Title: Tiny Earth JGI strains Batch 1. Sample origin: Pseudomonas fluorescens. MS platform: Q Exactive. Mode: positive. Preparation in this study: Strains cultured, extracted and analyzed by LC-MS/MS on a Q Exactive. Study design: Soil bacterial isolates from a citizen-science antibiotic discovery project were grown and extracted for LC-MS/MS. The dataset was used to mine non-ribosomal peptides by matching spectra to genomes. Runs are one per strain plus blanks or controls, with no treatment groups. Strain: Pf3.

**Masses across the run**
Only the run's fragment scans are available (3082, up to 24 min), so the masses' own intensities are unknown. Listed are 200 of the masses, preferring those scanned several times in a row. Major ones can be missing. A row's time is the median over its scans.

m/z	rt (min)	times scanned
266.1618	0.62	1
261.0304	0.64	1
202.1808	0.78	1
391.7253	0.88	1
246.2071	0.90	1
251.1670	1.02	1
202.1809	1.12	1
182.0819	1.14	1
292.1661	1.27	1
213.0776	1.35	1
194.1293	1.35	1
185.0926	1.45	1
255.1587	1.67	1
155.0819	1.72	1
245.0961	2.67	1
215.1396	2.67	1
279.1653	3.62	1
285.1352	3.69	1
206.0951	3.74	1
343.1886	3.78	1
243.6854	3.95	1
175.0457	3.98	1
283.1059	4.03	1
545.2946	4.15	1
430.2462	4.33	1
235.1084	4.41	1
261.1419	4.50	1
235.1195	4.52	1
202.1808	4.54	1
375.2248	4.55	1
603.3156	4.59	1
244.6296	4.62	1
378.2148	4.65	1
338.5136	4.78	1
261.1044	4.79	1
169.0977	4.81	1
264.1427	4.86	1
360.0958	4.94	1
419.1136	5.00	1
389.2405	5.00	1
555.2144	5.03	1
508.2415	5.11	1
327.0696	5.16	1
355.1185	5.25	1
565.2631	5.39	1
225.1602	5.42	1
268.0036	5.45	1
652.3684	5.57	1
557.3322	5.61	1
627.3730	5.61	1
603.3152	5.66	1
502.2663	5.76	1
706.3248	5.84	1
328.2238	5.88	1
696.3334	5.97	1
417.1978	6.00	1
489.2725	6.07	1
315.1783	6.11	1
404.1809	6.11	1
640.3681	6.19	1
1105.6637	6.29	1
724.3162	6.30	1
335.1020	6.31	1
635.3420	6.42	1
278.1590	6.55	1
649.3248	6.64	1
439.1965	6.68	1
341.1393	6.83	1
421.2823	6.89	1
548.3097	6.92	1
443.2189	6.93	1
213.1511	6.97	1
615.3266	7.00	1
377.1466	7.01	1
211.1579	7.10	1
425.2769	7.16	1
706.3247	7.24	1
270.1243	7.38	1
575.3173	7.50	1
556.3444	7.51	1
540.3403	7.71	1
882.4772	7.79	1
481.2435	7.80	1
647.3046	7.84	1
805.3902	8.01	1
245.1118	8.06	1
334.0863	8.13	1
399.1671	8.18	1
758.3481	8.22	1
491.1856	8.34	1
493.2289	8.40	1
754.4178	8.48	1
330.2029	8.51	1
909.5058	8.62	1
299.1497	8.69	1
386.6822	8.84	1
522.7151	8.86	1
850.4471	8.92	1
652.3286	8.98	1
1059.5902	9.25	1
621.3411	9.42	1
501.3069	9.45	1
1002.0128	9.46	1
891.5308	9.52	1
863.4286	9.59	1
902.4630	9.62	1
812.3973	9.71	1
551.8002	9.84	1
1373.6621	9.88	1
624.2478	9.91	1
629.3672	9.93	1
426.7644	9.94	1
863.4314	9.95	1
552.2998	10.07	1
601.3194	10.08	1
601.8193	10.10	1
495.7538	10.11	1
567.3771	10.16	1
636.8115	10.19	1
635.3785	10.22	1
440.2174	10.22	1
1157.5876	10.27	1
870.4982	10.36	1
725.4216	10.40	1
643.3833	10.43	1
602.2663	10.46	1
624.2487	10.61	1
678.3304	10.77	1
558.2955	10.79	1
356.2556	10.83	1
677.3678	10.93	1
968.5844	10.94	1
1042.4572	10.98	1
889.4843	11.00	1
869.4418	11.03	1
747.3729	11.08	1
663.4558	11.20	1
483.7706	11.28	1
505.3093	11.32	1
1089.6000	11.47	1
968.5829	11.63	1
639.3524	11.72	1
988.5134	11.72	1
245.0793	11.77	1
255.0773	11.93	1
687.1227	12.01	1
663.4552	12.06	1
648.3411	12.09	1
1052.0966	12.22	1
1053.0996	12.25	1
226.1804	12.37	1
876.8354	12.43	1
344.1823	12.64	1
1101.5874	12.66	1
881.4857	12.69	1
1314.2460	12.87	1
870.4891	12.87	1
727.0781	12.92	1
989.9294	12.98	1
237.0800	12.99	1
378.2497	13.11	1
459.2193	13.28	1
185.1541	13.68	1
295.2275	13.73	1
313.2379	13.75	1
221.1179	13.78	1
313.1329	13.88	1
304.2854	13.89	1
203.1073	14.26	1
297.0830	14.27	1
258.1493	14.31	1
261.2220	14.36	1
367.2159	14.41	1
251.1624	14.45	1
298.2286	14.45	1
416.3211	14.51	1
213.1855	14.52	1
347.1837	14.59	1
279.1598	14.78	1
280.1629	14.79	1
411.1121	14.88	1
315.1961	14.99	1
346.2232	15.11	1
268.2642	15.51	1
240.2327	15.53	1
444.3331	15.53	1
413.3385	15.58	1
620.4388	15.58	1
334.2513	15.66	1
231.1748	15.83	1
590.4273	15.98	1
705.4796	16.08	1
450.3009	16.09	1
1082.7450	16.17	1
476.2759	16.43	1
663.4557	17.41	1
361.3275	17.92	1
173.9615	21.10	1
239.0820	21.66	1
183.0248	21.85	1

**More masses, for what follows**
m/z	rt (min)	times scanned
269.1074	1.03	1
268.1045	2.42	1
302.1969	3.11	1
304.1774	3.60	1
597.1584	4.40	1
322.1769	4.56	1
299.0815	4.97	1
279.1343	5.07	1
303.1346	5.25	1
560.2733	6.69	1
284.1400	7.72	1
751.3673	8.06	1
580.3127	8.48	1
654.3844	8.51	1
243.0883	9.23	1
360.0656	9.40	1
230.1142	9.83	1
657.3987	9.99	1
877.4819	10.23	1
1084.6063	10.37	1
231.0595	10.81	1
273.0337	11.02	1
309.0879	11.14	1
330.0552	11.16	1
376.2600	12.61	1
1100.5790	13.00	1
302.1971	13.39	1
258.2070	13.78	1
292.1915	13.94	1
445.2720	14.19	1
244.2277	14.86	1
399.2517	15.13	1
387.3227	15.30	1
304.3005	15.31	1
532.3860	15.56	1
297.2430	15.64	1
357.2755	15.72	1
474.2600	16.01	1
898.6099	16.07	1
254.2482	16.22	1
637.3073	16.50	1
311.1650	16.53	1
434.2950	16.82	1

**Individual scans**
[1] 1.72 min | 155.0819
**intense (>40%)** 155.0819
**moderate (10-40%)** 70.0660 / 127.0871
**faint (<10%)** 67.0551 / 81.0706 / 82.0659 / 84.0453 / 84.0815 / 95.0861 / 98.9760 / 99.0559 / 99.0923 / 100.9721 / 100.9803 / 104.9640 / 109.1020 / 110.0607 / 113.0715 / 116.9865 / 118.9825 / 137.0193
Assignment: Likely Cyclo-prolylglycine, O=C1NCC(=O)N2CCCC12 or a close isomer (C7H10N2O2, [M+H]+). (p = 0.88). Class: Carboxylic acids and derivatives.
Fragment ions: 70.0660 C4H8N+ (C3H3NO2 lost); 81.0706 C6H9+ (CH2N2O2 lost); 82.0659 C5H8N+ (C2H3NO2 lost); 84.0453 C4H6NO+ (C3H5NO lost); 84.0815 C5H10N+ (C2HNO2 lost); 99.0559 C4H7N2O+ (C3H4O lost); 99.0923 C5H11N2+ (C2O2 lost); 113.0715 C5H9N2O+ (C2H2O lost); 127.0871 C6H11N2O+ (CO lost); 155.0819 C7H11N2O2+ precursor

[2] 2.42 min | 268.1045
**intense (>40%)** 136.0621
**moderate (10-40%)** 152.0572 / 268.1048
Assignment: Tentatively Adenosine, Nc1ncnc2c1ncn2C1OC(CO)C(O)C1O (C10H13N5O4, [M+H]+). (p = 0.58).
Possible structures for C10H13N5O4 [M+H]+ (probability): Adenosine, Nc1ncnc2c1ncn2C1OC(CO)C(O)C1O, p=0.58; something else, p=0.42
Fragment ions: 136.0621 C5H6N5+ (C5H8O4 lost); 152.0572 C5H6N5O+ (C5H8O3 lost); 268.1048 C10H14N5O4+ precursor

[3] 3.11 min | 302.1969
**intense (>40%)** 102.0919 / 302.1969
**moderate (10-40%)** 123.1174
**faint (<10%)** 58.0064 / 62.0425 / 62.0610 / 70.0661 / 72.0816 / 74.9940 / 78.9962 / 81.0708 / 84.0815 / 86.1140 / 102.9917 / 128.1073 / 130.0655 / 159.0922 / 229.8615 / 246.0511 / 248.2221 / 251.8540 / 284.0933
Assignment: Tentatively CC1(C)CC(OC(=O)CCC(=O)O)CC(C)(C)N1CCO (C15H27NO5, [M+H]+). (p = 0.52).
Possible structures for C15H27NO5 [M+H]+ (probability): CC1(C)CC(OC(=O)CCC(=O)O)CC(C)(C)N1CCO, p=0.52; CC1(C)CC(O)CC(C)(C)N1CCOC(=O)CCC(=O)O, p=0.05; CCON1C(C)(C)CC(OC(=O)CCC(=O)O)CC1(C)C, p=0.04; CC(O)N1C(C)(C)CC(OC(=O)CCC(=O)O)CC1(C)C, p=0.03; something else, p=0.36
Fragment ions: 62.0610 C2H8NO+; 70.0661 C4H8N+; 81.0708 C6H9+; 84.0815 C5H10N+; 102.0919 C5H12NO+; 123.1174 C9H15+ (C6H13NO5 lost); 130.0655 C9H8N+; 302.1969 C15H28NO5+ precursor

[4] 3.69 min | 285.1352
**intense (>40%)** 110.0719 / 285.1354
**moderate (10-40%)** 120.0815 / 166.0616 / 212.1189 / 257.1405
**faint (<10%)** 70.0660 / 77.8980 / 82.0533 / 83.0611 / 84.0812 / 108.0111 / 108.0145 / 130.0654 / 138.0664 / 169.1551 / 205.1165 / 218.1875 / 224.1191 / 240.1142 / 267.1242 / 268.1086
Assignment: Likely CYCLO(-HIS-PHE), O=C1NC(Cc2cnc[nH]2)C(=O)NC1Cc1ccccc1 or a close isomer (C15H16N4O2, [M+H]+). (p = 0.71). Class: Carboxylic acids and derivatives.
Fragment ions: 83.0611 C4H7N2+; 110.0719 C5H8N3+ (C10H9NO2 lost); 120.0815 C8H10N+ (C7H7N3O2 lost); 166.0616 C7H8N3O2+ (C8H9N lost); 212.1189 C13H14N3+ (C2H3NO2 lost); 257.1405 C14H17N4O+ (CO lost); 268.1086 C15H14N3O2+ (NH3 lost); 285.1354 C15H17N4O2+ precursor

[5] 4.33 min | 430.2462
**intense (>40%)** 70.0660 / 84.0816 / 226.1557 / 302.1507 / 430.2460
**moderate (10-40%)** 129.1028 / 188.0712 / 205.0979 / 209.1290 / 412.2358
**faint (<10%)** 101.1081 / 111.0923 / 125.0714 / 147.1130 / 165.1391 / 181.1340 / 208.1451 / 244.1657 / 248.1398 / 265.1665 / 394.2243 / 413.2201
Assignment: Likely NCCCCC(N)C(=O)N1CCCC1C(=O)NC(Cc1c[nH]c2ccccc12)C(=O)O or a close isomer (C22H31N5O4, [M+H]+). (p = 0.75).
Fragment ions: 70.0660 C4H8N+; 84.0816 C5H10N+; 101.1081 C5H13N2+; 129.1028 C6H13N2O+; 165.1391 C10H17N2+; 188.0712 C11H10NO2+; 205.0979 C11H13N2O2+; 208.1451 C11H18N3O+; 209.1290 C11H17N2O2+; 226.1557 C11H20N3O2+; 302.1507 C16H20N3O3+ (C6H12N2O lost); 412.2358 C22H30N5O3+ (H2O lost); 430.2460 C22H32N5O4+ precursor

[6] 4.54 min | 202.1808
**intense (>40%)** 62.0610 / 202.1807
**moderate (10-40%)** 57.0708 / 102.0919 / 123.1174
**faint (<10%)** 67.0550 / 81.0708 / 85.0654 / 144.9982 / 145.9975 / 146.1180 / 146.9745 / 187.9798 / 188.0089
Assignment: [M+H]+ of C11H23NO2, probably 4-Hydroxy-1-(2-hydroxyethyl)-2,2,6,6-tetramethylpiperidine, CC1(C)CC(O)CC(C)(C)N1CCO. (p = 0.85).
Possible structures for C11H23NO2 [M+H]+ (probability): 4-Hydroxy-1-(2-hydroxyethyl)-2,2,6,6-tetramethylpiperidine, CC1(C)CC(O)CC(C)(C)N1CCO, p=0.85; something else, p=0.15
Fragment ions: 57.0708 C4H9+ (C7H15NO2 lost); 62.0610 C2H8NO+ (C9H16O lost); 81.0708 C6H9+; 102.0919 C5H12NO+ (C6H12O lost); 123.1174 C9H15+; 146.1180 C7H16NO2+ (C4H8 lost); 202.1807 C11H24NO2+ precursor

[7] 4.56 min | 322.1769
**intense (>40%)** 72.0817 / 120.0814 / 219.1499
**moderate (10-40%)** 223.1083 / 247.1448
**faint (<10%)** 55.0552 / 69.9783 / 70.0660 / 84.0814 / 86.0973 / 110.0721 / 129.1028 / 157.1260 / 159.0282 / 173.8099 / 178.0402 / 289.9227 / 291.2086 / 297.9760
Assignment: Likely Val-Phe-Gly, CC(C)C(N)C(=O)NC(Cc1ccccc1)C(=O)NCC(=O)O or a close isomer (C16H23N3O4, [M+H]+). (p = 0.73).
Fragment ions: 70.0660 C4H8N+; 72.0817 C4H10N+; 86.0973 C5H12N+; 120.0814 C8H10N+; 219.1499 C13H19N2O+ (C3H5NO3 lost); 223.1083 C11H15N2O3+ (C5H9NO lost); 247.1448 C14H19N2O2+ (C2H5NO2 lost)

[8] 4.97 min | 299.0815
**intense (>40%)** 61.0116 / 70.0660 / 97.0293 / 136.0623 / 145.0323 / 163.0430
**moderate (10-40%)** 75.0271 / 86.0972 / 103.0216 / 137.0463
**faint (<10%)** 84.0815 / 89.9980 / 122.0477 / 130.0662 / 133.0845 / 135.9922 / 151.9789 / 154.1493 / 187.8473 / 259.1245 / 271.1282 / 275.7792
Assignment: Likely 5'-Methylthioinosine, CSCC1OC(n2cnc3c(=O)[nH]cnc32)C(O)C1O or a close isomer (C11H14N4O4S, [M+H]+). (p = 0.89). Class: 5'-deoxyribonucleosides.
Possible structures for C11H14N4O4S [M+H]+ (probability): 5'-Methylthioinosine, CSCC1OC(n2cnc3c(=O)[nH]cnc32)C(O)C1O, p=0.45; CSC1OC(Cn2cnc3c(=O)[nH]cnc32)C(O)C1O, p=0.05; something else, p=0.50
Fragment ions: 61.0116 C2H5S+; 70.0660 C4H8N+; 75.0271 C3H7S+; 84.0815 C5H10N+; 86.0972 C5H12N+; 97.0293 C5H5O2+; 103.0216 C4H7OS+ (C7H8N4O3 lost); 130.0662 C9H8N+ (C2H7N3O4S lost); 137.0463 C5H5N4O+ (C6H10O3S lost); 145.0323 C6H9O2S+ (C5H6N4O2 lost); 163.0430 C6H11O3S+ (C5H4N4O lost)

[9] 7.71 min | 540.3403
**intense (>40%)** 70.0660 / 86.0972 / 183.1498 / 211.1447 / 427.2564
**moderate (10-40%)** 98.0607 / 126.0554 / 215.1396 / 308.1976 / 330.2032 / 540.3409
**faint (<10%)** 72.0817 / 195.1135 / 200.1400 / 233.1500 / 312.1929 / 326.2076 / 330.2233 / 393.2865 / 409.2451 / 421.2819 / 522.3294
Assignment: [M+H]+ of C26H45N5O7; a weak lead is CCC(C)C(N)C(=O)N1CCCC1C(=O)N1CCCC1C(=O)NC(CC(C)C)C(=O)NC(C(=O)O)C(C)O or something close to it. (p = 0.52).
Possible structures for C26H45N5O7 [M+H]+ (probability): CCC(C)C(N)C(=O)N1CCCC1C(=O)N1CCCC1C(=O)NC(CC(C)C)C(=O)NC(C(=O)O)C(C)O, p=0.28; CCC(C)C(N)C(=O)N1CCCC1C(=O)N1CCCC1C(=O)NC(C(=O)NC(C(=O)O)C(C)O)C(C)CC (in silico), p=0.03; CC(C)CC(N)C(=O)N1CCCC1C(=O)N1CCCC1C(=O)NC(CC(C)C)C(=O)NC(C(=O)O)C(C)O (in silico), p=0.03; something else, p=0.66
Fragment ions: 70.0660 C4H8N+; 86.0972 C5H12N+; 98.0607 C5H8NO+; 126.0554 C6H8NO2+; 183.1498 C10H19N2O+; 195.1135 C10H15N2O2+; 200.1400 C9H18N3O2+; 211.1447 C11H19N2O2+; 215.1396 C10H19N2O3+; 308.1976 C16H26N3O3+; 312.1929 C15H26N3O4+; 330.2032 C15H28N3O5+; 421.2819 C22H37N4O4+ (C4H9NO3 lost); 427.2564 C20H35N4O6+ (C6H11NO lost); 540.3409 C26H46N5O7+ precursor

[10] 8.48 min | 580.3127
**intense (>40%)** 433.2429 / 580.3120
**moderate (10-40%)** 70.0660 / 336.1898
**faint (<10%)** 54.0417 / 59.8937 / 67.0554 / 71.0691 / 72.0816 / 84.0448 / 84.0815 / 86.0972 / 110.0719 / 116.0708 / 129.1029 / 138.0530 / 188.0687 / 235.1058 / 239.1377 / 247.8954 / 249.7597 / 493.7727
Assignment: Likely CC(C)C(N)C(=O)NC(C(=O)N1CCCC1C(=O)N1CCCC1C(=O)NC(Cc1ccccc1)C(=O)O)C(C)C or a close isomer (C29H43N5O6, [M+Na]+). (p = 0.74).
Fragment ions: 70.0660 C4H8N+; 86.0972 C5H12N+; 138.0530 C5H9NNaO2+; 235.1058 C10H16N2NaO3+; 433.2429 C20H34N4NaO5+ (C9H9NO lost); 580.3120 C29H43N5NaO6+ precursor

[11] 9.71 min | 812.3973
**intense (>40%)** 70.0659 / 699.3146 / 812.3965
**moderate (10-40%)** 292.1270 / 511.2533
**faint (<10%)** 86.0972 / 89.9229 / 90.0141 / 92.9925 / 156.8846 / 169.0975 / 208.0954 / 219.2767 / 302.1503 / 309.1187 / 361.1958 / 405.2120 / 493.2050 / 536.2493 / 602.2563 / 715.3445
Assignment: [M+Na]+ of C41H55N7O9; a weak lead is CCC(C)C(NC(=O)C1CCCN1C(=O)CNC(=O)C1CCCN1C(=O)C(Cc1ccccc1)NC(=O)C1CCCN1C(=O)C(N)Cc1ccc(O)cc1)C(=O)O or something close to it. (p = 0.59).
Fragment ions: 70.0659 C4H8N+; 86.0972 C5H12N+; 169.0975 C8H13N2O2+; 302.1503 C16H20N3O3+; 715.3445 C36H48N6NaO8+ (C5H7NO lost); 812.3965 C41H55N7NaO9+ precursor

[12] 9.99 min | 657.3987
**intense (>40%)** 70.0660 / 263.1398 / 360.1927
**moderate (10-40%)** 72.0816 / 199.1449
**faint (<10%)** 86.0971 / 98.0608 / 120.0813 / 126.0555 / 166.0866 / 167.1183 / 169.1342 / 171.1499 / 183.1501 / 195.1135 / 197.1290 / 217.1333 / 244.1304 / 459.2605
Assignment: [M+H]+ of C34H52N6O7; a weak lead is CC(C)C(N)C(=O)NC(C(=O)NC(C(=O)N1CCCC1C(=O)N1CCCC1C(=O)NC(Cc1ccccc1)C(=O)O)C(C)C)C(C)C or something close to it. (p = 0.68).
Fragment ions: 70.0660 C4H8N+; 72.0816 C4H10N+; 126.0555 C6H8NO2+; 171.1499 C9H19N2O+; 197.1290 C10H17N2O2+; 199.1449 C10H19N2O2+; 263.1398 C14H19N2O3+; 360.1927 C19H26N3O4+

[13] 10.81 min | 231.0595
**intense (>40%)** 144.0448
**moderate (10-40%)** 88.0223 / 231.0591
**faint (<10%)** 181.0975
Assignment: Tentatively 3-(4,5-dihydro-1,3-thiazole-2-carbonyl)-1H-indole, O=C(C1=NCCS1)c1c[nH]c2ccccc12 (C12H10N2OS, [M+H]+). (p = 0.55). Class: Indoles and derivatives.
Possible structures for C12H10N2OS [M+H]+ (probability): 3-(4,5-dihydro-1,3-thiazole-2-carbonyl)-1H-indole, O=C(C1=NCCS1)c1c[nH]c2ccccc12, p=0.55; something else, p=0.45
Fragment ions: 88.0223 C3H6NS+ (C9H5NO lost); 144.0448 C9H6NO+ (C3H5NS lost); 231.0591 C12H11N2OS+ precursor

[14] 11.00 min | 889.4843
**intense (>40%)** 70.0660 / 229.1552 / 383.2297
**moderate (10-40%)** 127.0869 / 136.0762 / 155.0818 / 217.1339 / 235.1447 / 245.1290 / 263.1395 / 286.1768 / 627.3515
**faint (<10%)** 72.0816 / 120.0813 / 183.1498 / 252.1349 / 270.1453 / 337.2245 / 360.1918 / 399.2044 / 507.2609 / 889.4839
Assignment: [M+H]+ of C46H64N8O10; a weak lead is CCC(C)C(NC(=O)C1CCCN1C(=O)CNC(=O)C1CCCN1C(=O)C(Cc1ccccc1)NC(=O)C1CCCN1C(=O)C(Cc1ccc(O)cc1)NC(=O)C(N)C(C)C)C(=O)O or something close to it. (p = 0.52).
Possible structures for C46H64N8O10 [M+H]+ (probability): CCC(C)C(NC(=O)C1CCCN1C(=O)CNC(=O)C1CCCN1C(=O)C(Cc1ccccc1)NC(=O)C1CCCN1C(=O)C(Cc1ccc(O)cc1)NC(=O)C(N)C(C)C)C(=O)O, p=0.23; CCC(C)C(NC(=O)C1CCCN1C(=O)CNC(=O)C1CCCN1C(=O)C(Cc1ccccc1)NC(=O)C1CCCN1C(=O)C(NC(=O)C(N)Cc1ccc(O)cc1)C(C)C)C(=O)O (in silico), p=0.03; something else, p=0.74
Fragment ions: 70.0660 C4H8N+; 72.0816 C4H10N+; 120.0813 C8H10N+; 127.0869 C6H11N2O+; 136.0762 C8H10NO+; 155.0818 C7H11N2O2+; 183.1498 C10H19N2O+; 217.1339 C13H17N2O+; 229.1552 C11H21N2O3+; 235.1447 C13H19N2O2+; 245.1290 C14H17N2O2+; 252.1349 C12H18N3O3+; 263.1395 C14H19N2O3+; 286.1768 C13H24N3O4+; 337.2245 C17H29N4O3+; 627.3515 C32H47N6O7+; 889.4839 C46H65N8O10+ precursor

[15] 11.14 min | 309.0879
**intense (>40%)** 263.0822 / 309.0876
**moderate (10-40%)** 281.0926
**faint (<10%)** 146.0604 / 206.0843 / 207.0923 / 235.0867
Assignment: [M+H]+ of C17H12N2O4, probably Flazin, O=C(O)c1cc2c([nH]c3ccccc32)c(-c2ccc(CO)o2)n1. (p = 0.76).
Possible structures for C17H12N2O4 [M+H]+ (probability): Flazin, O=C(O)c1cc2c([nH]c3ccccc32)c(-c2ccc(CO)o2)n1, p=0.76; something else, p=0.24
Fragment ions: 263.0822 C16H11N2O2+ (CH2O2 lost); 281.0926 C16H13N2O3+ (CO lost); 309.0876 C17H13N2O4+ precursor

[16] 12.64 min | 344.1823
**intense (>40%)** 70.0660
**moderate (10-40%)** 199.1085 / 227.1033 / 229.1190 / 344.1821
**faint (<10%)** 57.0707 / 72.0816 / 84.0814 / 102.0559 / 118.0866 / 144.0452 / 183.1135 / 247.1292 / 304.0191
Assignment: [M+H]+ of C15H25N3O6; a weak lead is Pro-Glu-Val, CC(C)C(NC(=O)C(CCC(=O)O)NC(=O)C1CCCN1)C(=O)O or something close to it. (p = 0.53).
Possible structures for C15H25N3O6 [M+H]+ (probability): Pro-Glu-Val, CC(C)C(NC(=O)C(CCC(=O)O)NC(=O)C1CCCN1)C(=O)O, p=0.45; something else, p=0.55
Fragment ions: 70.0660 C4H8N+; 118.0866 C5H12NO2+; 183.1135 C9H15N2O2+ (C6H11NO4 lost); 199.1085 C9H15N2O3+ (C6H11NO3 lost); 227.1033 C10H15N2O4+ (C5H11NO2 lost); 229.1190 C10H17N2O4+ (C5H9NO2 lost); 247.1292 C10H19N2O5+ (C5H7NO lost); 344.1821 C15H26N3O6+ precursor

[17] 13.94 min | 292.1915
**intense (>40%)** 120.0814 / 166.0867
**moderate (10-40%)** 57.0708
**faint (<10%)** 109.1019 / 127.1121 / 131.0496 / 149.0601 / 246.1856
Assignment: Phe-C8:0, C17H25NO3, [M+H]+, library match (level 2). SMILES CCCCCCCC(=O)NC(Cc1ccccc1)C(=O)O.
Fragment ions: 57.0708 C4H9+; 109.1019 C8H13+ (C9H13NO3 lost); 120.0814 C8H10N+ phenylalanine immonium; 127.1121 C8H15O+ (C9H11NO2 lost); 131.0496 C9H7O+ (C8H19NO2 lost); 149.0601 C9H9O2+ (C8H17NO lost); 166.0867 C9H12NO2+ (C8H14O lost); 246.1856 C16H24NO+ (CH2O2 lost)

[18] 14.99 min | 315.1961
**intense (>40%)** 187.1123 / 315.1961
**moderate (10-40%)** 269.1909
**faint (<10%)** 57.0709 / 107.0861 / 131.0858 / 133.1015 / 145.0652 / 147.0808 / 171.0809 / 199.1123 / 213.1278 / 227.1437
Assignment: Putatively 1,4a-dimethyl-9-oxo-7-propan-2-yl-3,4,10,10a-tetrahydro-2H-phenanthrene-1-carboxylic acid (C20H26O3, [M+H]+): CC(C)c1ccc2c(c1)C(=O)CC1C(C)(C(=O)O)CCCC21C.
Fragment ions: 131.0858 C10H11+ (C10H16O3 lost); 145.0652 C10H9O+ (C10H18O2 lost); 147.0808 C10H11O+ (C10H16O2 lost); 171.0809 C12H11O+ (C8H16O2 lost); 187.1123 C13H15O+ (C7H12O2 lost); 199.1123 C14H15O+ (C6H12O2 lost); 213.1278 C15H17O+ (C5H10O2 lost); 227.1437 C16H19O+ (C4H8O2 lost); 269.1909 C19H25O+ (CH2O2 lost); 315.1961 C20H27O3+ precursor

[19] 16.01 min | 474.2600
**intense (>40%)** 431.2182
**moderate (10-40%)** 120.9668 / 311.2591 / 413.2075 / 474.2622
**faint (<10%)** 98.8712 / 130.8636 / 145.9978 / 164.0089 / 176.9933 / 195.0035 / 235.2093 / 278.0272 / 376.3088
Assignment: Tentatively the lipid LPE 16:1 (C21H42NO7P, [M+Na]+). (p = 0.52).
Fragment ions: 195.0035 C3H9NaO6P+; 311.2591 C19H35O3+ (C2H7NNaO4P lost); 413.2075 C19H35NaO6P+ (C2H7NO lost); 431.2182 C19H37NaO7P+ (C2H5N lost); 474.2622 C21H42NNaO7P+ precursor

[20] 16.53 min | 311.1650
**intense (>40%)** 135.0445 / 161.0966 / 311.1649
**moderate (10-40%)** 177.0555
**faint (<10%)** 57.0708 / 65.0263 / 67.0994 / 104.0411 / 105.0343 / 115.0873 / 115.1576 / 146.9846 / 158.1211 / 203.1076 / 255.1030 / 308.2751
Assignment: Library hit: Avobenzone; C20H22O3; [M+H]+; C(=O)(CC(=O)c1ccc(C(C)(C)C)cc1)c1ccc(OC)cc1.
Fragment ions: 105.0343 C7H5O+ benzoyl; 135.0445 C8H7O2+ methylenedioxybenzyl or methoxybenzoyl; 161.0966 C11H13O+ (C9H10O2 lost); 177.0555 C10H9O3+ (C10H14 lost); 203.1076 C13H15O2+ (C7H8O lost); 255.1030 C16H15O3+ (C4H8 lost); 311.1649 C20H23O3+ precursor

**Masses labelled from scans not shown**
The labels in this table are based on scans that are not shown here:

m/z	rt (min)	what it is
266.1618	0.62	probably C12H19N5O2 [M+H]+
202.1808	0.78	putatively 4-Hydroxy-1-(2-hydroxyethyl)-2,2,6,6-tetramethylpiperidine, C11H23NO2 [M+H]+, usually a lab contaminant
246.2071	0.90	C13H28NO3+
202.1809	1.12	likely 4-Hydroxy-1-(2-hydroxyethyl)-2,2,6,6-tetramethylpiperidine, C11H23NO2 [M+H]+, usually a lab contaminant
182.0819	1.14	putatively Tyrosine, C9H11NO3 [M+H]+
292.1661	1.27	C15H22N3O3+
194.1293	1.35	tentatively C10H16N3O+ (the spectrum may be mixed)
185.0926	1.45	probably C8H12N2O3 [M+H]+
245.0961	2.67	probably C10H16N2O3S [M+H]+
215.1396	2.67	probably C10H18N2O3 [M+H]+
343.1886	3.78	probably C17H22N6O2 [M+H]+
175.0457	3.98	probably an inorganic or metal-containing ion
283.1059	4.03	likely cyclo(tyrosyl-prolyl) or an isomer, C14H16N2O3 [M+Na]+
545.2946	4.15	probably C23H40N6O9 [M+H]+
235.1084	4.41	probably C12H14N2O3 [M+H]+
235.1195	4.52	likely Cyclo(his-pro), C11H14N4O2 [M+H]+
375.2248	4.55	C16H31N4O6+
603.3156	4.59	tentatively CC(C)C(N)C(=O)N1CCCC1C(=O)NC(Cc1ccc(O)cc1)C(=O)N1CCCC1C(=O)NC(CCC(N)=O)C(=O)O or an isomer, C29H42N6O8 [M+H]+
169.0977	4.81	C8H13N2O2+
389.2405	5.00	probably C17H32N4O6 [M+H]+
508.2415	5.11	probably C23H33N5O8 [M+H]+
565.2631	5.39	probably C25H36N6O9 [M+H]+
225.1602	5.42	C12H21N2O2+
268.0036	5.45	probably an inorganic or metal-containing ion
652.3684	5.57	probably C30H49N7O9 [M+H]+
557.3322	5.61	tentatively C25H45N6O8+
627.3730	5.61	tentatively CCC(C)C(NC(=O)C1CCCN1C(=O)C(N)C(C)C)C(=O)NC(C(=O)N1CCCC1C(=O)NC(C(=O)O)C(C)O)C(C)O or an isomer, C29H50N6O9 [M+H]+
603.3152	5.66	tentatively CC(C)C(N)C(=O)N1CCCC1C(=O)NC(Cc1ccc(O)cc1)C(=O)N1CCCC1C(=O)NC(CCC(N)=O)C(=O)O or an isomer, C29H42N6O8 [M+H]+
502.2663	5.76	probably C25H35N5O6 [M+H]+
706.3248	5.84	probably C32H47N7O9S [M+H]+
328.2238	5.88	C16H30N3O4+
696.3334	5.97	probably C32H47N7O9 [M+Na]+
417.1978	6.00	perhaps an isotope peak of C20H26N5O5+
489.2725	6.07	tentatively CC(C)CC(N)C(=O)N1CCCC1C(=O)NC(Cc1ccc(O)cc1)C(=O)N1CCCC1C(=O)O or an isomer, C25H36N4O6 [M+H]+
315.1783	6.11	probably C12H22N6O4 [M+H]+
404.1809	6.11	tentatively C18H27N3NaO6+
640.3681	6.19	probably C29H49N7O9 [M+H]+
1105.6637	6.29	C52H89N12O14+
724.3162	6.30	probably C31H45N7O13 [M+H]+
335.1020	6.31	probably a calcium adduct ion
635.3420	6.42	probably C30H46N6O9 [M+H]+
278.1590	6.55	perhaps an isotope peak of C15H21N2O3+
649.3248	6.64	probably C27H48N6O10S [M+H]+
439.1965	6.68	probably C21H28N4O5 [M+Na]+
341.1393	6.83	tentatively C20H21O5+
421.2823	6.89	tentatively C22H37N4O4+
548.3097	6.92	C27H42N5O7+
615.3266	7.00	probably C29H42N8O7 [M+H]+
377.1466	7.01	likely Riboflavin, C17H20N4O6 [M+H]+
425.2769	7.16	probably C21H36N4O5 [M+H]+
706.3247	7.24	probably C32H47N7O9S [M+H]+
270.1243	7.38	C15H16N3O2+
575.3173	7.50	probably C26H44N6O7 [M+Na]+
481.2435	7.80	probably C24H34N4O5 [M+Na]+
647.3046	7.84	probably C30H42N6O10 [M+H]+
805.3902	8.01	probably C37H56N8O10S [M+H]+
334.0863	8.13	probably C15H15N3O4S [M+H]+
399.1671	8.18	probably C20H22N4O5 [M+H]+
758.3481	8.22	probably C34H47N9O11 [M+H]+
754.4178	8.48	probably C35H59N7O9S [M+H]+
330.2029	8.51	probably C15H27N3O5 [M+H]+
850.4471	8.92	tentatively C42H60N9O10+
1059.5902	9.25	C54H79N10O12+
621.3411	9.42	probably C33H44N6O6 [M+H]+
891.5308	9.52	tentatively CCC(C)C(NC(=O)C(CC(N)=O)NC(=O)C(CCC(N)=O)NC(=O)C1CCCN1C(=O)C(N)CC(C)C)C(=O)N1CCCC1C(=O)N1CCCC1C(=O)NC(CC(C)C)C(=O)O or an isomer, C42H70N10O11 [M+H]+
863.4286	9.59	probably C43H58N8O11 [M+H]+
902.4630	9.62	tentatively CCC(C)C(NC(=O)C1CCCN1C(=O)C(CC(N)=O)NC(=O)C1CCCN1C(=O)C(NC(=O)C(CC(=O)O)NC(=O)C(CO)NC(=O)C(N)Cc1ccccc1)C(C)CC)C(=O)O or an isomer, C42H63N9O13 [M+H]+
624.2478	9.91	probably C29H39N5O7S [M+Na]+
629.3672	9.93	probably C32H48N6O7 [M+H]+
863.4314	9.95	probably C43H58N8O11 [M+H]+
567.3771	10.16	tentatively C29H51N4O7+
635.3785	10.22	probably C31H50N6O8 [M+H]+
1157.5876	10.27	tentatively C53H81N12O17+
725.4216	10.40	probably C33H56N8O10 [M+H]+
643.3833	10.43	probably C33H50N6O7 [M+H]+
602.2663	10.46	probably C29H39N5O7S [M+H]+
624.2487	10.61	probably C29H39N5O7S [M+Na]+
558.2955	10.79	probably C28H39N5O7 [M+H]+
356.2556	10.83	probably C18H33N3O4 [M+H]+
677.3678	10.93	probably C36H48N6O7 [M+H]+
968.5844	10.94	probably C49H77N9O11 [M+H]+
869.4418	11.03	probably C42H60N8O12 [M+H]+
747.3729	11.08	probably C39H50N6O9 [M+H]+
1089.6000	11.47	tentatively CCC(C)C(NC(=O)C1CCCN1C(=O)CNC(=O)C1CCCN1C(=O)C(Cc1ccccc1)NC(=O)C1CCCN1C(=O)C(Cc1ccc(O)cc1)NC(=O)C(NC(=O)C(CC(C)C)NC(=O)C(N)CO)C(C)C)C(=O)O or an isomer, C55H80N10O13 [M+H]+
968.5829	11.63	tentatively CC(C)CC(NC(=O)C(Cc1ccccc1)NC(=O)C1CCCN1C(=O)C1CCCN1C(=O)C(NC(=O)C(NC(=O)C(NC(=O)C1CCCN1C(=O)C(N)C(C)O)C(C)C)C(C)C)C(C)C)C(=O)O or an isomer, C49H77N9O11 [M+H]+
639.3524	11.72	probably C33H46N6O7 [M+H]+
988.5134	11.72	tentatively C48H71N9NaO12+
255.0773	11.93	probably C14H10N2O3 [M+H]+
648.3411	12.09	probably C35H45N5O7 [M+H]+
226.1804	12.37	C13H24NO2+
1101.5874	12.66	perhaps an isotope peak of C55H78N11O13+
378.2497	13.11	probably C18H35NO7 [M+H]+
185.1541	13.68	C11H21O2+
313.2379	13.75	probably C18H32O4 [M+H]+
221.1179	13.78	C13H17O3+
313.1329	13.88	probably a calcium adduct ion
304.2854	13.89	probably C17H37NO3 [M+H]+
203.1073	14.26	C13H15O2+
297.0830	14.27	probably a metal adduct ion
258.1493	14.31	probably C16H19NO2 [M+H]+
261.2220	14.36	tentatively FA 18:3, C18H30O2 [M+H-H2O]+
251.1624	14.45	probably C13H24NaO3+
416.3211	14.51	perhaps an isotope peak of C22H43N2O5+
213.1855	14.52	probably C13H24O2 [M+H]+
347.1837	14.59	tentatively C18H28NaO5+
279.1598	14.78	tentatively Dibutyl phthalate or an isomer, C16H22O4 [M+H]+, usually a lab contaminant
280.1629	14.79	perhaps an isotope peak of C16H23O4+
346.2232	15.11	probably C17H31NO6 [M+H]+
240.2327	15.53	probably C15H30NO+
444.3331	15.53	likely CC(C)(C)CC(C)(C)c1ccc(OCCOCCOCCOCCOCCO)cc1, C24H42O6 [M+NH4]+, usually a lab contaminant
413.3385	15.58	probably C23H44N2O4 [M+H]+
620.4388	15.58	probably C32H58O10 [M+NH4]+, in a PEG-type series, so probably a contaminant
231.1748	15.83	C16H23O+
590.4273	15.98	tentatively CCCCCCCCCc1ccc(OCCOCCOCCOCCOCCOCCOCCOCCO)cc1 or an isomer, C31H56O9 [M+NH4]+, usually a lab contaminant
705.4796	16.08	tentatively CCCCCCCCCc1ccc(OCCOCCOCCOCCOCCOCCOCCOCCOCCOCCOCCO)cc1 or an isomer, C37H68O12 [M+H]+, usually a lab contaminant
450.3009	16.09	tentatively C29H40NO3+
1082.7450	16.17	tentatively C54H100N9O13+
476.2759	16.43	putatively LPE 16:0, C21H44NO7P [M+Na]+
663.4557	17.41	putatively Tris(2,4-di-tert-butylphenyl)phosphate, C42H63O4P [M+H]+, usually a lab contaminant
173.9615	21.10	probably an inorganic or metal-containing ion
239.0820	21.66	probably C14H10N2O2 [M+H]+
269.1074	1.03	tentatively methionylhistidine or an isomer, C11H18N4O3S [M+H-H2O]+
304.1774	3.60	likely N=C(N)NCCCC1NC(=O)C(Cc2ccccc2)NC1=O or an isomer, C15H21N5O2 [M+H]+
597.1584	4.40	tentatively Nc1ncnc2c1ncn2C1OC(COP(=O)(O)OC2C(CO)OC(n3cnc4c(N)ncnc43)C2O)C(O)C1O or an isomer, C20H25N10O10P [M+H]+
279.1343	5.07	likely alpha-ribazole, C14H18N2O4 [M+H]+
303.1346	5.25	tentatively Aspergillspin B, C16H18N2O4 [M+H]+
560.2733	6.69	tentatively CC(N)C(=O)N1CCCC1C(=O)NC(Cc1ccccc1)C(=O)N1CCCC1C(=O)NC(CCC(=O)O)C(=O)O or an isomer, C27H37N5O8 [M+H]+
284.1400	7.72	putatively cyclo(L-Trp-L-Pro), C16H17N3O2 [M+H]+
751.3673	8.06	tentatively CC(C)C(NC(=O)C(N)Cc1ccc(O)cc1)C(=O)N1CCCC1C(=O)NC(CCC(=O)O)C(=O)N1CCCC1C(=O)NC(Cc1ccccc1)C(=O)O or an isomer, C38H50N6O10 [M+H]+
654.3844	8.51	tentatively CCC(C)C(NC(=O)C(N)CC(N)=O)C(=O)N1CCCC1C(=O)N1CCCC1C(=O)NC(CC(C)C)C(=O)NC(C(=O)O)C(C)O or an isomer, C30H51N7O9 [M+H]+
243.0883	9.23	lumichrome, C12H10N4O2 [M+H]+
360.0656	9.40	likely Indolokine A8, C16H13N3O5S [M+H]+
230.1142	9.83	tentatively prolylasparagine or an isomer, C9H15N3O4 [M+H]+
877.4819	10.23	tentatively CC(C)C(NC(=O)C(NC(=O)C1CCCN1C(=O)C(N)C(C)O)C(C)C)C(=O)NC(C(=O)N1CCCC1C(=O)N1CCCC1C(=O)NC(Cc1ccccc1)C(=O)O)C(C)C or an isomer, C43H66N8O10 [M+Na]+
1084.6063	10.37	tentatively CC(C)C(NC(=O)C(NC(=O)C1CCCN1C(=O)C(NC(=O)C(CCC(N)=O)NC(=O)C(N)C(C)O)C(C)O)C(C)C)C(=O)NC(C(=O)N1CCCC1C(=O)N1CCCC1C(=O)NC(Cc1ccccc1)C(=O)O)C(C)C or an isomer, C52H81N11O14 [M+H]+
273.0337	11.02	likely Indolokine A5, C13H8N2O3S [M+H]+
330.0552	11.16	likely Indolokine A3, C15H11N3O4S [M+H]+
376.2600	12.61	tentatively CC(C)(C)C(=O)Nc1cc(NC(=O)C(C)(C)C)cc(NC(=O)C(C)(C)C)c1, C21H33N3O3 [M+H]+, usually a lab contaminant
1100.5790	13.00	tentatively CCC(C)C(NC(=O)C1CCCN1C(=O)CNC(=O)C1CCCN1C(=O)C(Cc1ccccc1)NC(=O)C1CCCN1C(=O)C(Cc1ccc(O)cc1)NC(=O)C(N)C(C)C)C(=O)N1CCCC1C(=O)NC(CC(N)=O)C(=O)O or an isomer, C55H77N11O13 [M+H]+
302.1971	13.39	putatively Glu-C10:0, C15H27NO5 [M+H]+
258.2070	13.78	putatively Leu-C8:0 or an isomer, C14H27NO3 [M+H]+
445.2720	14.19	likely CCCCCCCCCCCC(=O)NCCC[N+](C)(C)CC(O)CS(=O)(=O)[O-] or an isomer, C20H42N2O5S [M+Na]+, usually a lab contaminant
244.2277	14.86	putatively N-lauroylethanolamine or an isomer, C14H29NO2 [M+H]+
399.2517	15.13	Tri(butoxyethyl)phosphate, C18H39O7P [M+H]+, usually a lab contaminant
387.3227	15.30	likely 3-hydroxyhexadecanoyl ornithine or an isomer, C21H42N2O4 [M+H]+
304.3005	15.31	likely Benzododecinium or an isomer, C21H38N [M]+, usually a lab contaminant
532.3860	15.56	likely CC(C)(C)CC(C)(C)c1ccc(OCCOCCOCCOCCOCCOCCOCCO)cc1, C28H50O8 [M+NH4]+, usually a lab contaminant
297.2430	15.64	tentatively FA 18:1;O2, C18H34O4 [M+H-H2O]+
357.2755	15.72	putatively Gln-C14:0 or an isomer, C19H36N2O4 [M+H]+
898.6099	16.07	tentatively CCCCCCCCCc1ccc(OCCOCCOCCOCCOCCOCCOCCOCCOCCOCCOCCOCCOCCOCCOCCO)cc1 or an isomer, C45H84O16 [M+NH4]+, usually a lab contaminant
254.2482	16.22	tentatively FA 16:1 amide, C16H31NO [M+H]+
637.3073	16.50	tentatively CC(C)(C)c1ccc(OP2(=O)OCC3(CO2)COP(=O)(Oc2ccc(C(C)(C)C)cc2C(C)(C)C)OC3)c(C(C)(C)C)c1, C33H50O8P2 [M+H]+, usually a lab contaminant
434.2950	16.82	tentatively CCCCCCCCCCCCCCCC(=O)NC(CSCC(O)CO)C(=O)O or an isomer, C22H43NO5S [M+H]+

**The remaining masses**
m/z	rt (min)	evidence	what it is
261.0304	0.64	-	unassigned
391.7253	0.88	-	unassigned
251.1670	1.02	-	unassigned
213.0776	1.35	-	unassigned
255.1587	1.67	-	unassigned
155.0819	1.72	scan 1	likely Cyclo-prolylglycine or an isomer, C7H10N2O2 [M+H]+
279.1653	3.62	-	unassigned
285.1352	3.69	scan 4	likely CYCLO(-HIS-PHE) or an isomer, C15H16N4O2 [M+H]+
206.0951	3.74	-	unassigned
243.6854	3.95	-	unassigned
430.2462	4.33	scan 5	likely NCCCCC(N)C(=O)N1CCCC1C(=O)NC(Cc1c[nH]c2ccccc12)C(=O)O or an isomer, C22H31N5O4 [M+H]+
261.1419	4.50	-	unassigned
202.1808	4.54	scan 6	likely 4-Hydroxy-1-(2-hydroxyethyl)-2,2,6,6-tetramethylpiperidine, C11H23NO2 [M+H]+, usually a lab contaminant
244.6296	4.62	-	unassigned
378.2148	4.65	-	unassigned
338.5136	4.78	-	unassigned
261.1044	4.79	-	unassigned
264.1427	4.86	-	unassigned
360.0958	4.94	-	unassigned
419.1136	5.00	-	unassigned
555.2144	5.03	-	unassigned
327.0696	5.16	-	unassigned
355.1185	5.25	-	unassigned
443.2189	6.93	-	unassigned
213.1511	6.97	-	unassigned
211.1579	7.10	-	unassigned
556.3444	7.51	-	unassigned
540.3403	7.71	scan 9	tentatively CCC(C)C(N)C(=O)N1CCCC1C(=O)N1CCCC1C(=O)NC(CC(C)C)C(=O)NC(C(=O)O)C(C)O or an isomer, C26H45N5O7 [M+H]+
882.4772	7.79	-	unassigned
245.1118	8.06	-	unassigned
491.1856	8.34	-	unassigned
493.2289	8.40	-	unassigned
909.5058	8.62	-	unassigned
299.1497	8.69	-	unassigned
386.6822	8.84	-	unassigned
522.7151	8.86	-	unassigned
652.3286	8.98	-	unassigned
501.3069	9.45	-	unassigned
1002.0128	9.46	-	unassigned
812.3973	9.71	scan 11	tentatively CCC(C)C(NC(=O)C1CCCN1C(=O)CNC(=O)C1CCCN1C(=O)C(Cc1ccccc1)NC(=O)C1CCCN1C(=O)C(N)Cc1ccc(O)cc1)C(=O)O or an isomer, C41H55N7O9 [M+Na]+
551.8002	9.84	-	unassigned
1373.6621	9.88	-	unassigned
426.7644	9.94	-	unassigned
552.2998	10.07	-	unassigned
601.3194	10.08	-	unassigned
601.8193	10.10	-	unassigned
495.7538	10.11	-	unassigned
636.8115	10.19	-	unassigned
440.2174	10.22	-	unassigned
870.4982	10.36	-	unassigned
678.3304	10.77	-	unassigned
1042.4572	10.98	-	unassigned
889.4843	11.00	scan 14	tentatively CCC(C)C(NC(=O)C1CCCN1C(=O)CNC(=O)C1CCCN1C(=O)C(Cc1ccccc1)NC(=O)C1CCCN1C(=O)C(Cc1ccc(O)cc1)NC(=O)C(N)C(C)C)C(=O)O or an isomer, C46H64N8O10 [M+H]+
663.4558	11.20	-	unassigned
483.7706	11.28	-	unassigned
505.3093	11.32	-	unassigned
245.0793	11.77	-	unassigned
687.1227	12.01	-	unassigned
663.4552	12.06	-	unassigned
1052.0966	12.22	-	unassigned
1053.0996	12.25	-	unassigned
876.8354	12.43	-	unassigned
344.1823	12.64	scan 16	tentatively Pro-Glu-Val or an isomer, C15H25N3O6 [M+H]+
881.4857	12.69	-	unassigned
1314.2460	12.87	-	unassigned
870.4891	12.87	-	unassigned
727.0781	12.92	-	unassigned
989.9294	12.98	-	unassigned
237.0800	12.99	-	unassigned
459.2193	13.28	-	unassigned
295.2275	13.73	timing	probably [M+H-H2O]+ of the molecule that gives 313.2379 (C18H32O4)
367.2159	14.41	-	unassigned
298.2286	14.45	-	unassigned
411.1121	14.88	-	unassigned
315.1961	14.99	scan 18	putatively 1,4a-dimethyl-9-oxo-7-propan-2-yl-3,4,10,10a-tetrahydro-2H-phenanthrene-1-carboxylic acid, C20H26O3 [M+H]+
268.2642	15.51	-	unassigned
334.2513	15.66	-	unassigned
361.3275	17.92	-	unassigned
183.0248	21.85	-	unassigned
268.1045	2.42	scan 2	tentatively Adenosine, C10H13N5O4 [M+H]+
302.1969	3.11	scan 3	tentatively CC1(C)CC(OC(=O)CCC(=O)O)CC(C)(C)N1CCO, C15H27NO5 [M+H]+, usually a lab contaminant
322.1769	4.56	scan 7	likely Val-Phe-Gly or an isomer, C16H23N3O4 [M+H]+
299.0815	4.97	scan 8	likely 5'-Methylthioinosine or an isomer, C11H14N4O4S [M+H]+
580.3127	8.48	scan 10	likely CC(C)C(N)C(=O)NC(C(=O)N1CCCC1C(=O)N1CCCC1C(=O)NC(Cc1ccccc1)C(=O)O)C(C)C or an isomer, C29H43N5O6 [M+Na]+
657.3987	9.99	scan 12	tentatively CC(C)C(N)C(=O)NC(C(=O)NC(C(=O)N1CCCC1C(=O)N1CCCC1C(=O)NC(Cc1ccccc1)C(=O)O)C(C)C)C(C)C or an isomer, C34H52N6O7 [M+H]+
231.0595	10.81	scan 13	tentatively 3-(4,5-dihydro-1,3-thiazole-2-carbonyl)-1H-indole, C12H10N2OS [M+H]+
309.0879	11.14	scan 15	likely Flazin, C17H12N2O4 [M+H]+
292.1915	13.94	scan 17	putatively Phe-C8:0, C17H25NO3 [M+H]+
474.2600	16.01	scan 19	tentatively LPE 16:1, C21H42NO7P [M+Na]+
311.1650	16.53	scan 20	putatively Avobenzone, C20H22O3 [M+H]+

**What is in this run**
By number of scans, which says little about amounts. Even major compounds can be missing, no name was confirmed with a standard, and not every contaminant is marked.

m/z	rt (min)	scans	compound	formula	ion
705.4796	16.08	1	tentatively CCCCCCCCCc1ccc(OCCOCCOCCOCCOCCOCCOCCOCCOCCOCCOCCO)cc1 or an isomer, usually a lab contaminant	C37H68O12	[M+H]+
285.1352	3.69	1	likely CYCLO(-HIS-PHE) or an isomer	C15H16N4O2	[M+H]+
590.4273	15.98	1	tentatively CCCCCCCCCc1ccc(OCCOCCOCCOCCOCCOCCOCCOCCO)cc1 or an isomer, usually a lab contaminant	C31H56O9	[M+NH4]+
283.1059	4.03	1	likely cyclo(tyrosyl-prolyl) or an isomer	C14H16N2O3	[M+Na]+
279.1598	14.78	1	tentatively Dibutyl phthalate or an isomer, usually a lab contaminant	C16H22O4	[M+H]+
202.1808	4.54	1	likely 4-Hydroxy-1-(2-hydroxyethyl)-2,2,6,6-tetramethylpiperidine, usually a lab contaminant	C11H23NO2	[M+H]+
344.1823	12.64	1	tentatively Pro-Glu-Val or an isomer	C15H25N3O6	[M+H]+
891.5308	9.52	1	tentatively CCC(C)C(NC(=O)C(CC(N)=O)NC(=O)C(CCC(N)=O)NC(=O)C1CCCN1C(=O)C(N)CC(C)C)C(=O)N1CCCC1C(=O)N1CCCC1C(=O)NC(CC(C)C)C(=O)O or an isomer	C42H70N10O11	[M+H]+
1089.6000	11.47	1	tentatively CCC(C)C(NC(=O)C1CCCN1C(=O)CNC(=O)C1CCCN1C(=O)C(Cc1ccccc1)NC(=O)C1CCCN1C(=O)C(Cc1ccc(O)cc1)NC(=O)C(NC(=O)C(CC(C)C)NC(=O)C(N)CO)C(C)C)C(=O)O or an isomer	C55H80N10O13	[M+H]+
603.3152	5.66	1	tentatively CC(C)C(N)C(=O)N1CCCC1C(=O)NC(Cc1ccc(O)cc1)C(=O)N1CCCC1C(=O)NC(CCC(N)=O)C(=O)O or an isomer	C29H42N6O8	[M+H]+
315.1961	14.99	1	putatively 1,4a-dimethyl-9-oxo-7-propan-2-yl-3,4,10,10a-tetrahydro-2H-phenanthrene-1-carboxylic acid	C20H26O3	[M+H]+
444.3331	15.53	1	likely CC(C)(C)CC(C)(C)c1ccc(OCCOCCOCCOCCOCCO)cc1, usually a lab contaminant	C24H42O6	[M+NH4]+
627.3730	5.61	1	tentatively CCC(C)C(NC(=O)C1CCCN1C(=O)C(N)C(C)C)C(=O)NC(C(=O)N1CCCC1C(=O)NC(C(=O)O)C(C)O)C(C)O or an isomer	C29H50N6O9	[M+H]+
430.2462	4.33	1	likely NCCCCC(N)C(=O)N1CCCC1C(=O)NC(Cc1c[nH]c2ccccc12)C(=O)O or an isomer	C22H31N5O4	[M+H]+
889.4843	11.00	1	tentatively CCC(C)C(NC(=O)C1CCCN1C(=O)CNC(=O)C1CCCN1C(=O)C(Cc1ccccc1)NC(=O)C1CCCN1C(=O)C(Cc1ccc(O)cc1)NC(=O)C(N)C(C)C)C(=O)O or an isomer	C46H64N8O10	[M+H]+
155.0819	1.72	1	likely Cyclo-prolylglycine or an isomer	C7H10N2O2	[M+H]+
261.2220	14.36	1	tentatively FA 18:3	C18H30O2	[M+H-H2O]+
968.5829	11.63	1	tentatively CC(C)CC(NC(=O)C(Cc1ccccc1)NC(=O)C1CCCN1C(=O)C1CCCN1C(=O)C(NC(=O)C(NC(=O)C(NC(=O)C1CCCN1C(=O)C(N)C(C)O)C(C)C)C(C)C)C(C)C)C(=O)O or an isomer	C49H77N9O11	[M+H]+
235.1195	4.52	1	likely Cyclo(his-pro)	C11H14N4O2	[M+H]+
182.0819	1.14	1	putatively Tyrosine	C9H11NO3	[M+H]+
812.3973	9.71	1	tentatively CCC(C)C(NC(=O)C1CCCN1C(=O)CNC(=O)C1CCCN1C(=O)C(Cc1ccccc1)NC(=O)C1CCCN1C(=O)C(N)Cc1ccc(O)cc1)C(=O)O or an isomer	C41H55N7O9	[M+Na]+
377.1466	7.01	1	likely Riboflavin	C17H20N4O6	[M+H]+
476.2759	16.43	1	putatively LPE 16:0	C21H44NO7P	[M+Na]+
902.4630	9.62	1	tentatively CCC(C)C(NC(=O)C1CCCN1C(=O)C(CC(N)=O)NC(=O)C1CCCN1C(=O)C(NC(=O)C(CC(=O)O)NC(=O)C(CO)NC(=O)C(N)Cc1ccccc1)C(C)CC)C(=O)O or an isomer	C42H63N9O13	[M+H]+
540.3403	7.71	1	tentatively CCC(C)C(N)C(=O)N1CCCC1C(=O)N1CCCC1C(=O)NC(CC(C)C)C(=O)NC(C(=O)O)C(C)O or an isomer	C26H45N5O7	[M+H]+
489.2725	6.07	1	tentatively CC(C)CC(N)C(=O)N1CCCC1C(=O)NC(Cc1ccc(O)cc1)C(=O)N1CCCC1C(=O)O or an isomer	C25H36N4O6	[M+H]+
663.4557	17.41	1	putatively Tris(2,4-di-tert-butylphenyl)phosphate, usually a lab contaminant	C42H63O4P	[M+H]+
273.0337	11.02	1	likely Indolokine A5	C13H8N2O3S	[M+H]+
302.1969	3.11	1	tentatively CC1(C)CC(OC(=O)CCC(=O)O)CC(C)(C)N1CCO, usually a lab contaminant	C15H27NO5	[M+H]+
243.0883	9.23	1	lumichrome	C12H10N4O2	[M+H]+
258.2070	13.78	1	putatively Leu-C8:0 or an isomer	C14H27NO3	[M+H]+
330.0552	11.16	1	likely Indolokine A3	C15H11N3O4S	[M+H]+
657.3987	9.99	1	tentatively CC(C)C(N)C(=O)NC(C(=O)NC(C(=O)N1CCCC1C(=O)N1CCCC1C(=O)NC(Cc1ccccc1)C(=O)O)C(C)C)C(C)C or an isomer	C34H52N6O7	[M+H]+
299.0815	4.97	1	likely 5'-Methylthioinosine or an isomer	C11H14N4O4S	[M+H]+
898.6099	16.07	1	tentatively CCCCCCCCCc1ccc(OCCOCCOCCOCCOCCOCCOCCOCCOCCOCCOCCOCCOCCOCCOCCO)cc1 or an isomer, usually a lab contaminant	C45H84O16	[M+NH4]+
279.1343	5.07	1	likely alpha-ribazole	C14H18N2O4	[M+H]+
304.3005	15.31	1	likely Benzododecinium or an isomer, usually a lab contaminant	C21H38N	[M]+
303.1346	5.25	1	tentatively Aspergillspin B	C16H18N2O4	[M+H]+
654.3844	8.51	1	tentatively CCC(C)C(NC(=O)C(N)CC(N)=O)C(=O)N1CCCC1C(=O)N1CCCC1C(=O)NC(CC(C)C)C(=O)NC(C(=O)O)C(C)O or an isomer	C30H51N7O9	[M+H]+
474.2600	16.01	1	tentatively LPE 16:1	C21H42NO7P	[M+Na]+
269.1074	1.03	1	tentatively methionylhistidine or an isomer	C11H18N4O3S	[M+H-H2O]+
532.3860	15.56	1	likely CC(C)(C)CC(C)(C)c1ccc(OCCOCCOCCOCCOCCOCCOCCO)cc1, usually a lab contaminant	C28H50O8	[M+NH4]+
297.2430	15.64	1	tentatively FA 18:1;O2	C18H34O4	[M+H-H2O]+
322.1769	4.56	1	likely Val-Phe-Gly or an isomer	C16H23N3O4	[M+H]+
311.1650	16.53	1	putatively Avobenzone	C20H22O3	[M+H]+
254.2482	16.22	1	tentatively FA 16:1 amide	C16H31NO	[M+H]+
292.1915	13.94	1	putatively Phe-C8:0	C17H25NO3	[M+H]+
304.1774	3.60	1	likely N=C(N)NCCCC1NC(=O)C(Cc2ccccc2)NC1=O or an isomer	C15H21N5O2	[M+H]+
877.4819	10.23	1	tentatively CC(C)C(NC(=O)C(NC(=O)C1CCCN1C(=O)C(N)C(C)O)C(C)C)C(=O)NC(C(=O)N1CCCC1C(=O)N1CCCC1C(=O)NC(Cc1ccccc1)C(=O)O)C(C)C or an isomer	C43H66N8O10	[M+Na]+
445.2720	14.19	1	likely CCCCCCCCCCCC(=O)NCCC[N+](C)(C)CC(O)CS(=O)(=O)[O-] or an isomer, usually a lab contaminant	C20H42N2O5S	[M+Na]+
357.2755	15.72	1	putatively Gln-C14:0 or an isomer	C19H36N2O4	[M+H]+
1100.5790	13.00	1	tentatively CCC(C)C(NC(=O)C1CCCN1C(=O)CNC(=O)C1CCCN1C(=O)C(Cc1ccccc1)NC(=O)C1CCCN1C(=O)C(Cc1ccc(O)cc1)NC(=O)C(N)C(C)C)C(=O)N1CCCC1C(=O)NC(CC(N)=O)C(=O)O or an isomer	C55H77N11O13	[M+H]+
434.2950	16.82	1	tentatively CCCCCCCCCCCCCCCC(=O)NC(CSCC(O)CO)C(=O)O or an isomer	C22H43NO5S	[M+H]+
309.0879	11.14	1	likely Flazin	C17H12N2O4	[M+H]+
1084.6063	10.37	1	tentatively CC(C)C(NC(=O)C(NC(=O)C1CCCN1C(=O)C(NC(=O)C(CCC(N)=O)NC(=O)C(N)C(C)O)C(C)O)C(C)C)C(=O)NC(C(=O)N1CCCC1C(=O)N1CCCC1C(=O)NC(Cc1ccccc1)C(=O)O)C(C)C or an isomer	C52H81N11O14	[M+H]+
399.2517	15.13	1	Tri(butoxyethyl)phosphate, usually a lab contaminant	C18H39O7P	[M+H]+
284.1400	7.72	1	putatively cyclo(L-Trp-L-Pro)	C16H17N3O2	[M+H]+
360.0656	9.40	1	likely Indolokine A8	C16H13N3O5S	[M+H]+
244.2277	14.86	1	putatively N-lauroylethanolamine or an isomer	C14H29NO2	[M+H]+
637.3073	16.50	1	tentatively CC(C)(C)c1ccc(OP2(=O)OCC3(CO2)COP(=O)(Oc2ccc(C(C)(C)C)cc2C(C)(C)C)OC3)c(C(C)(C)C)c1, usually a lab contaminant	C33H50O8P2	[M+H]+
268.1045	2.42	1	tentatively Adenosine	C10H13N5O4	[M+H]+
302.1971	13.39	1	putatively Glu-C10:0	C15H27NO5	[M+H]+
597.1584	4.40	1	tentatively Nc1ncnc2c1ncn2C1OC(COP(=O)(O)OC2C(CO)OC(n3cnc4c(N)ncnc43)C2O)C(O)C1O or an isomer	C20H25N10O10P	[M+H]+
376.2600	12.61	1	tentatively CC(C)(C)C(=O)Nc1cc(NC(=O)C(C)(C)C)cc(NC(=O)C(C)(C)C)c1, usually a lab contaminant	C21H33N3O3	[M+H]+
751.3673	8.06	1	tentatively CC(C)C(NC(=O)C(N)Cc1ccc(O)cc1)C(=O)N1CCCC1C(=O)NC(CCC(=O)O)C(=O)N1CCCC1C(=O)NC(Cc1ccccc1)C(=O)O or an isomer	C38H50N6O10	[M+H]+
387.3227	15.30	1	likely 3-hydroxyhexadecanoyl ornithine or an isomer	C21H42N2O4	[M+H]+
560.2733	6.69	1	tentatively CC(N)C(=O)N1CCCC1C(=O)NC(Cc1ccccc1)C(=O)N1CCCC1C(=O)NC(CCC(=O)O)C(=O)O or an isomer	C27H37N5O8	[M+H]+
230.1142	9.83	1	tentatively prolylasparagine or an isomer	C9H15N3O4	[M+H]+
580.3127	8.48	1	likely CC(C)C(N)C(=O)NC(C(=O)N1CCCC1C(=O)N1CCCC1C(=O)NC(Cc1ccccc1)C(=O)O)C(C)C or an isomer	C29H43N5O6	[M+Na]+
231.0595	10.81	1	tentatively 3-(4,5-dihydro-1,3-thiazole-2-carbonyl)-1H-indole	C12H10N2OS	[M+H]+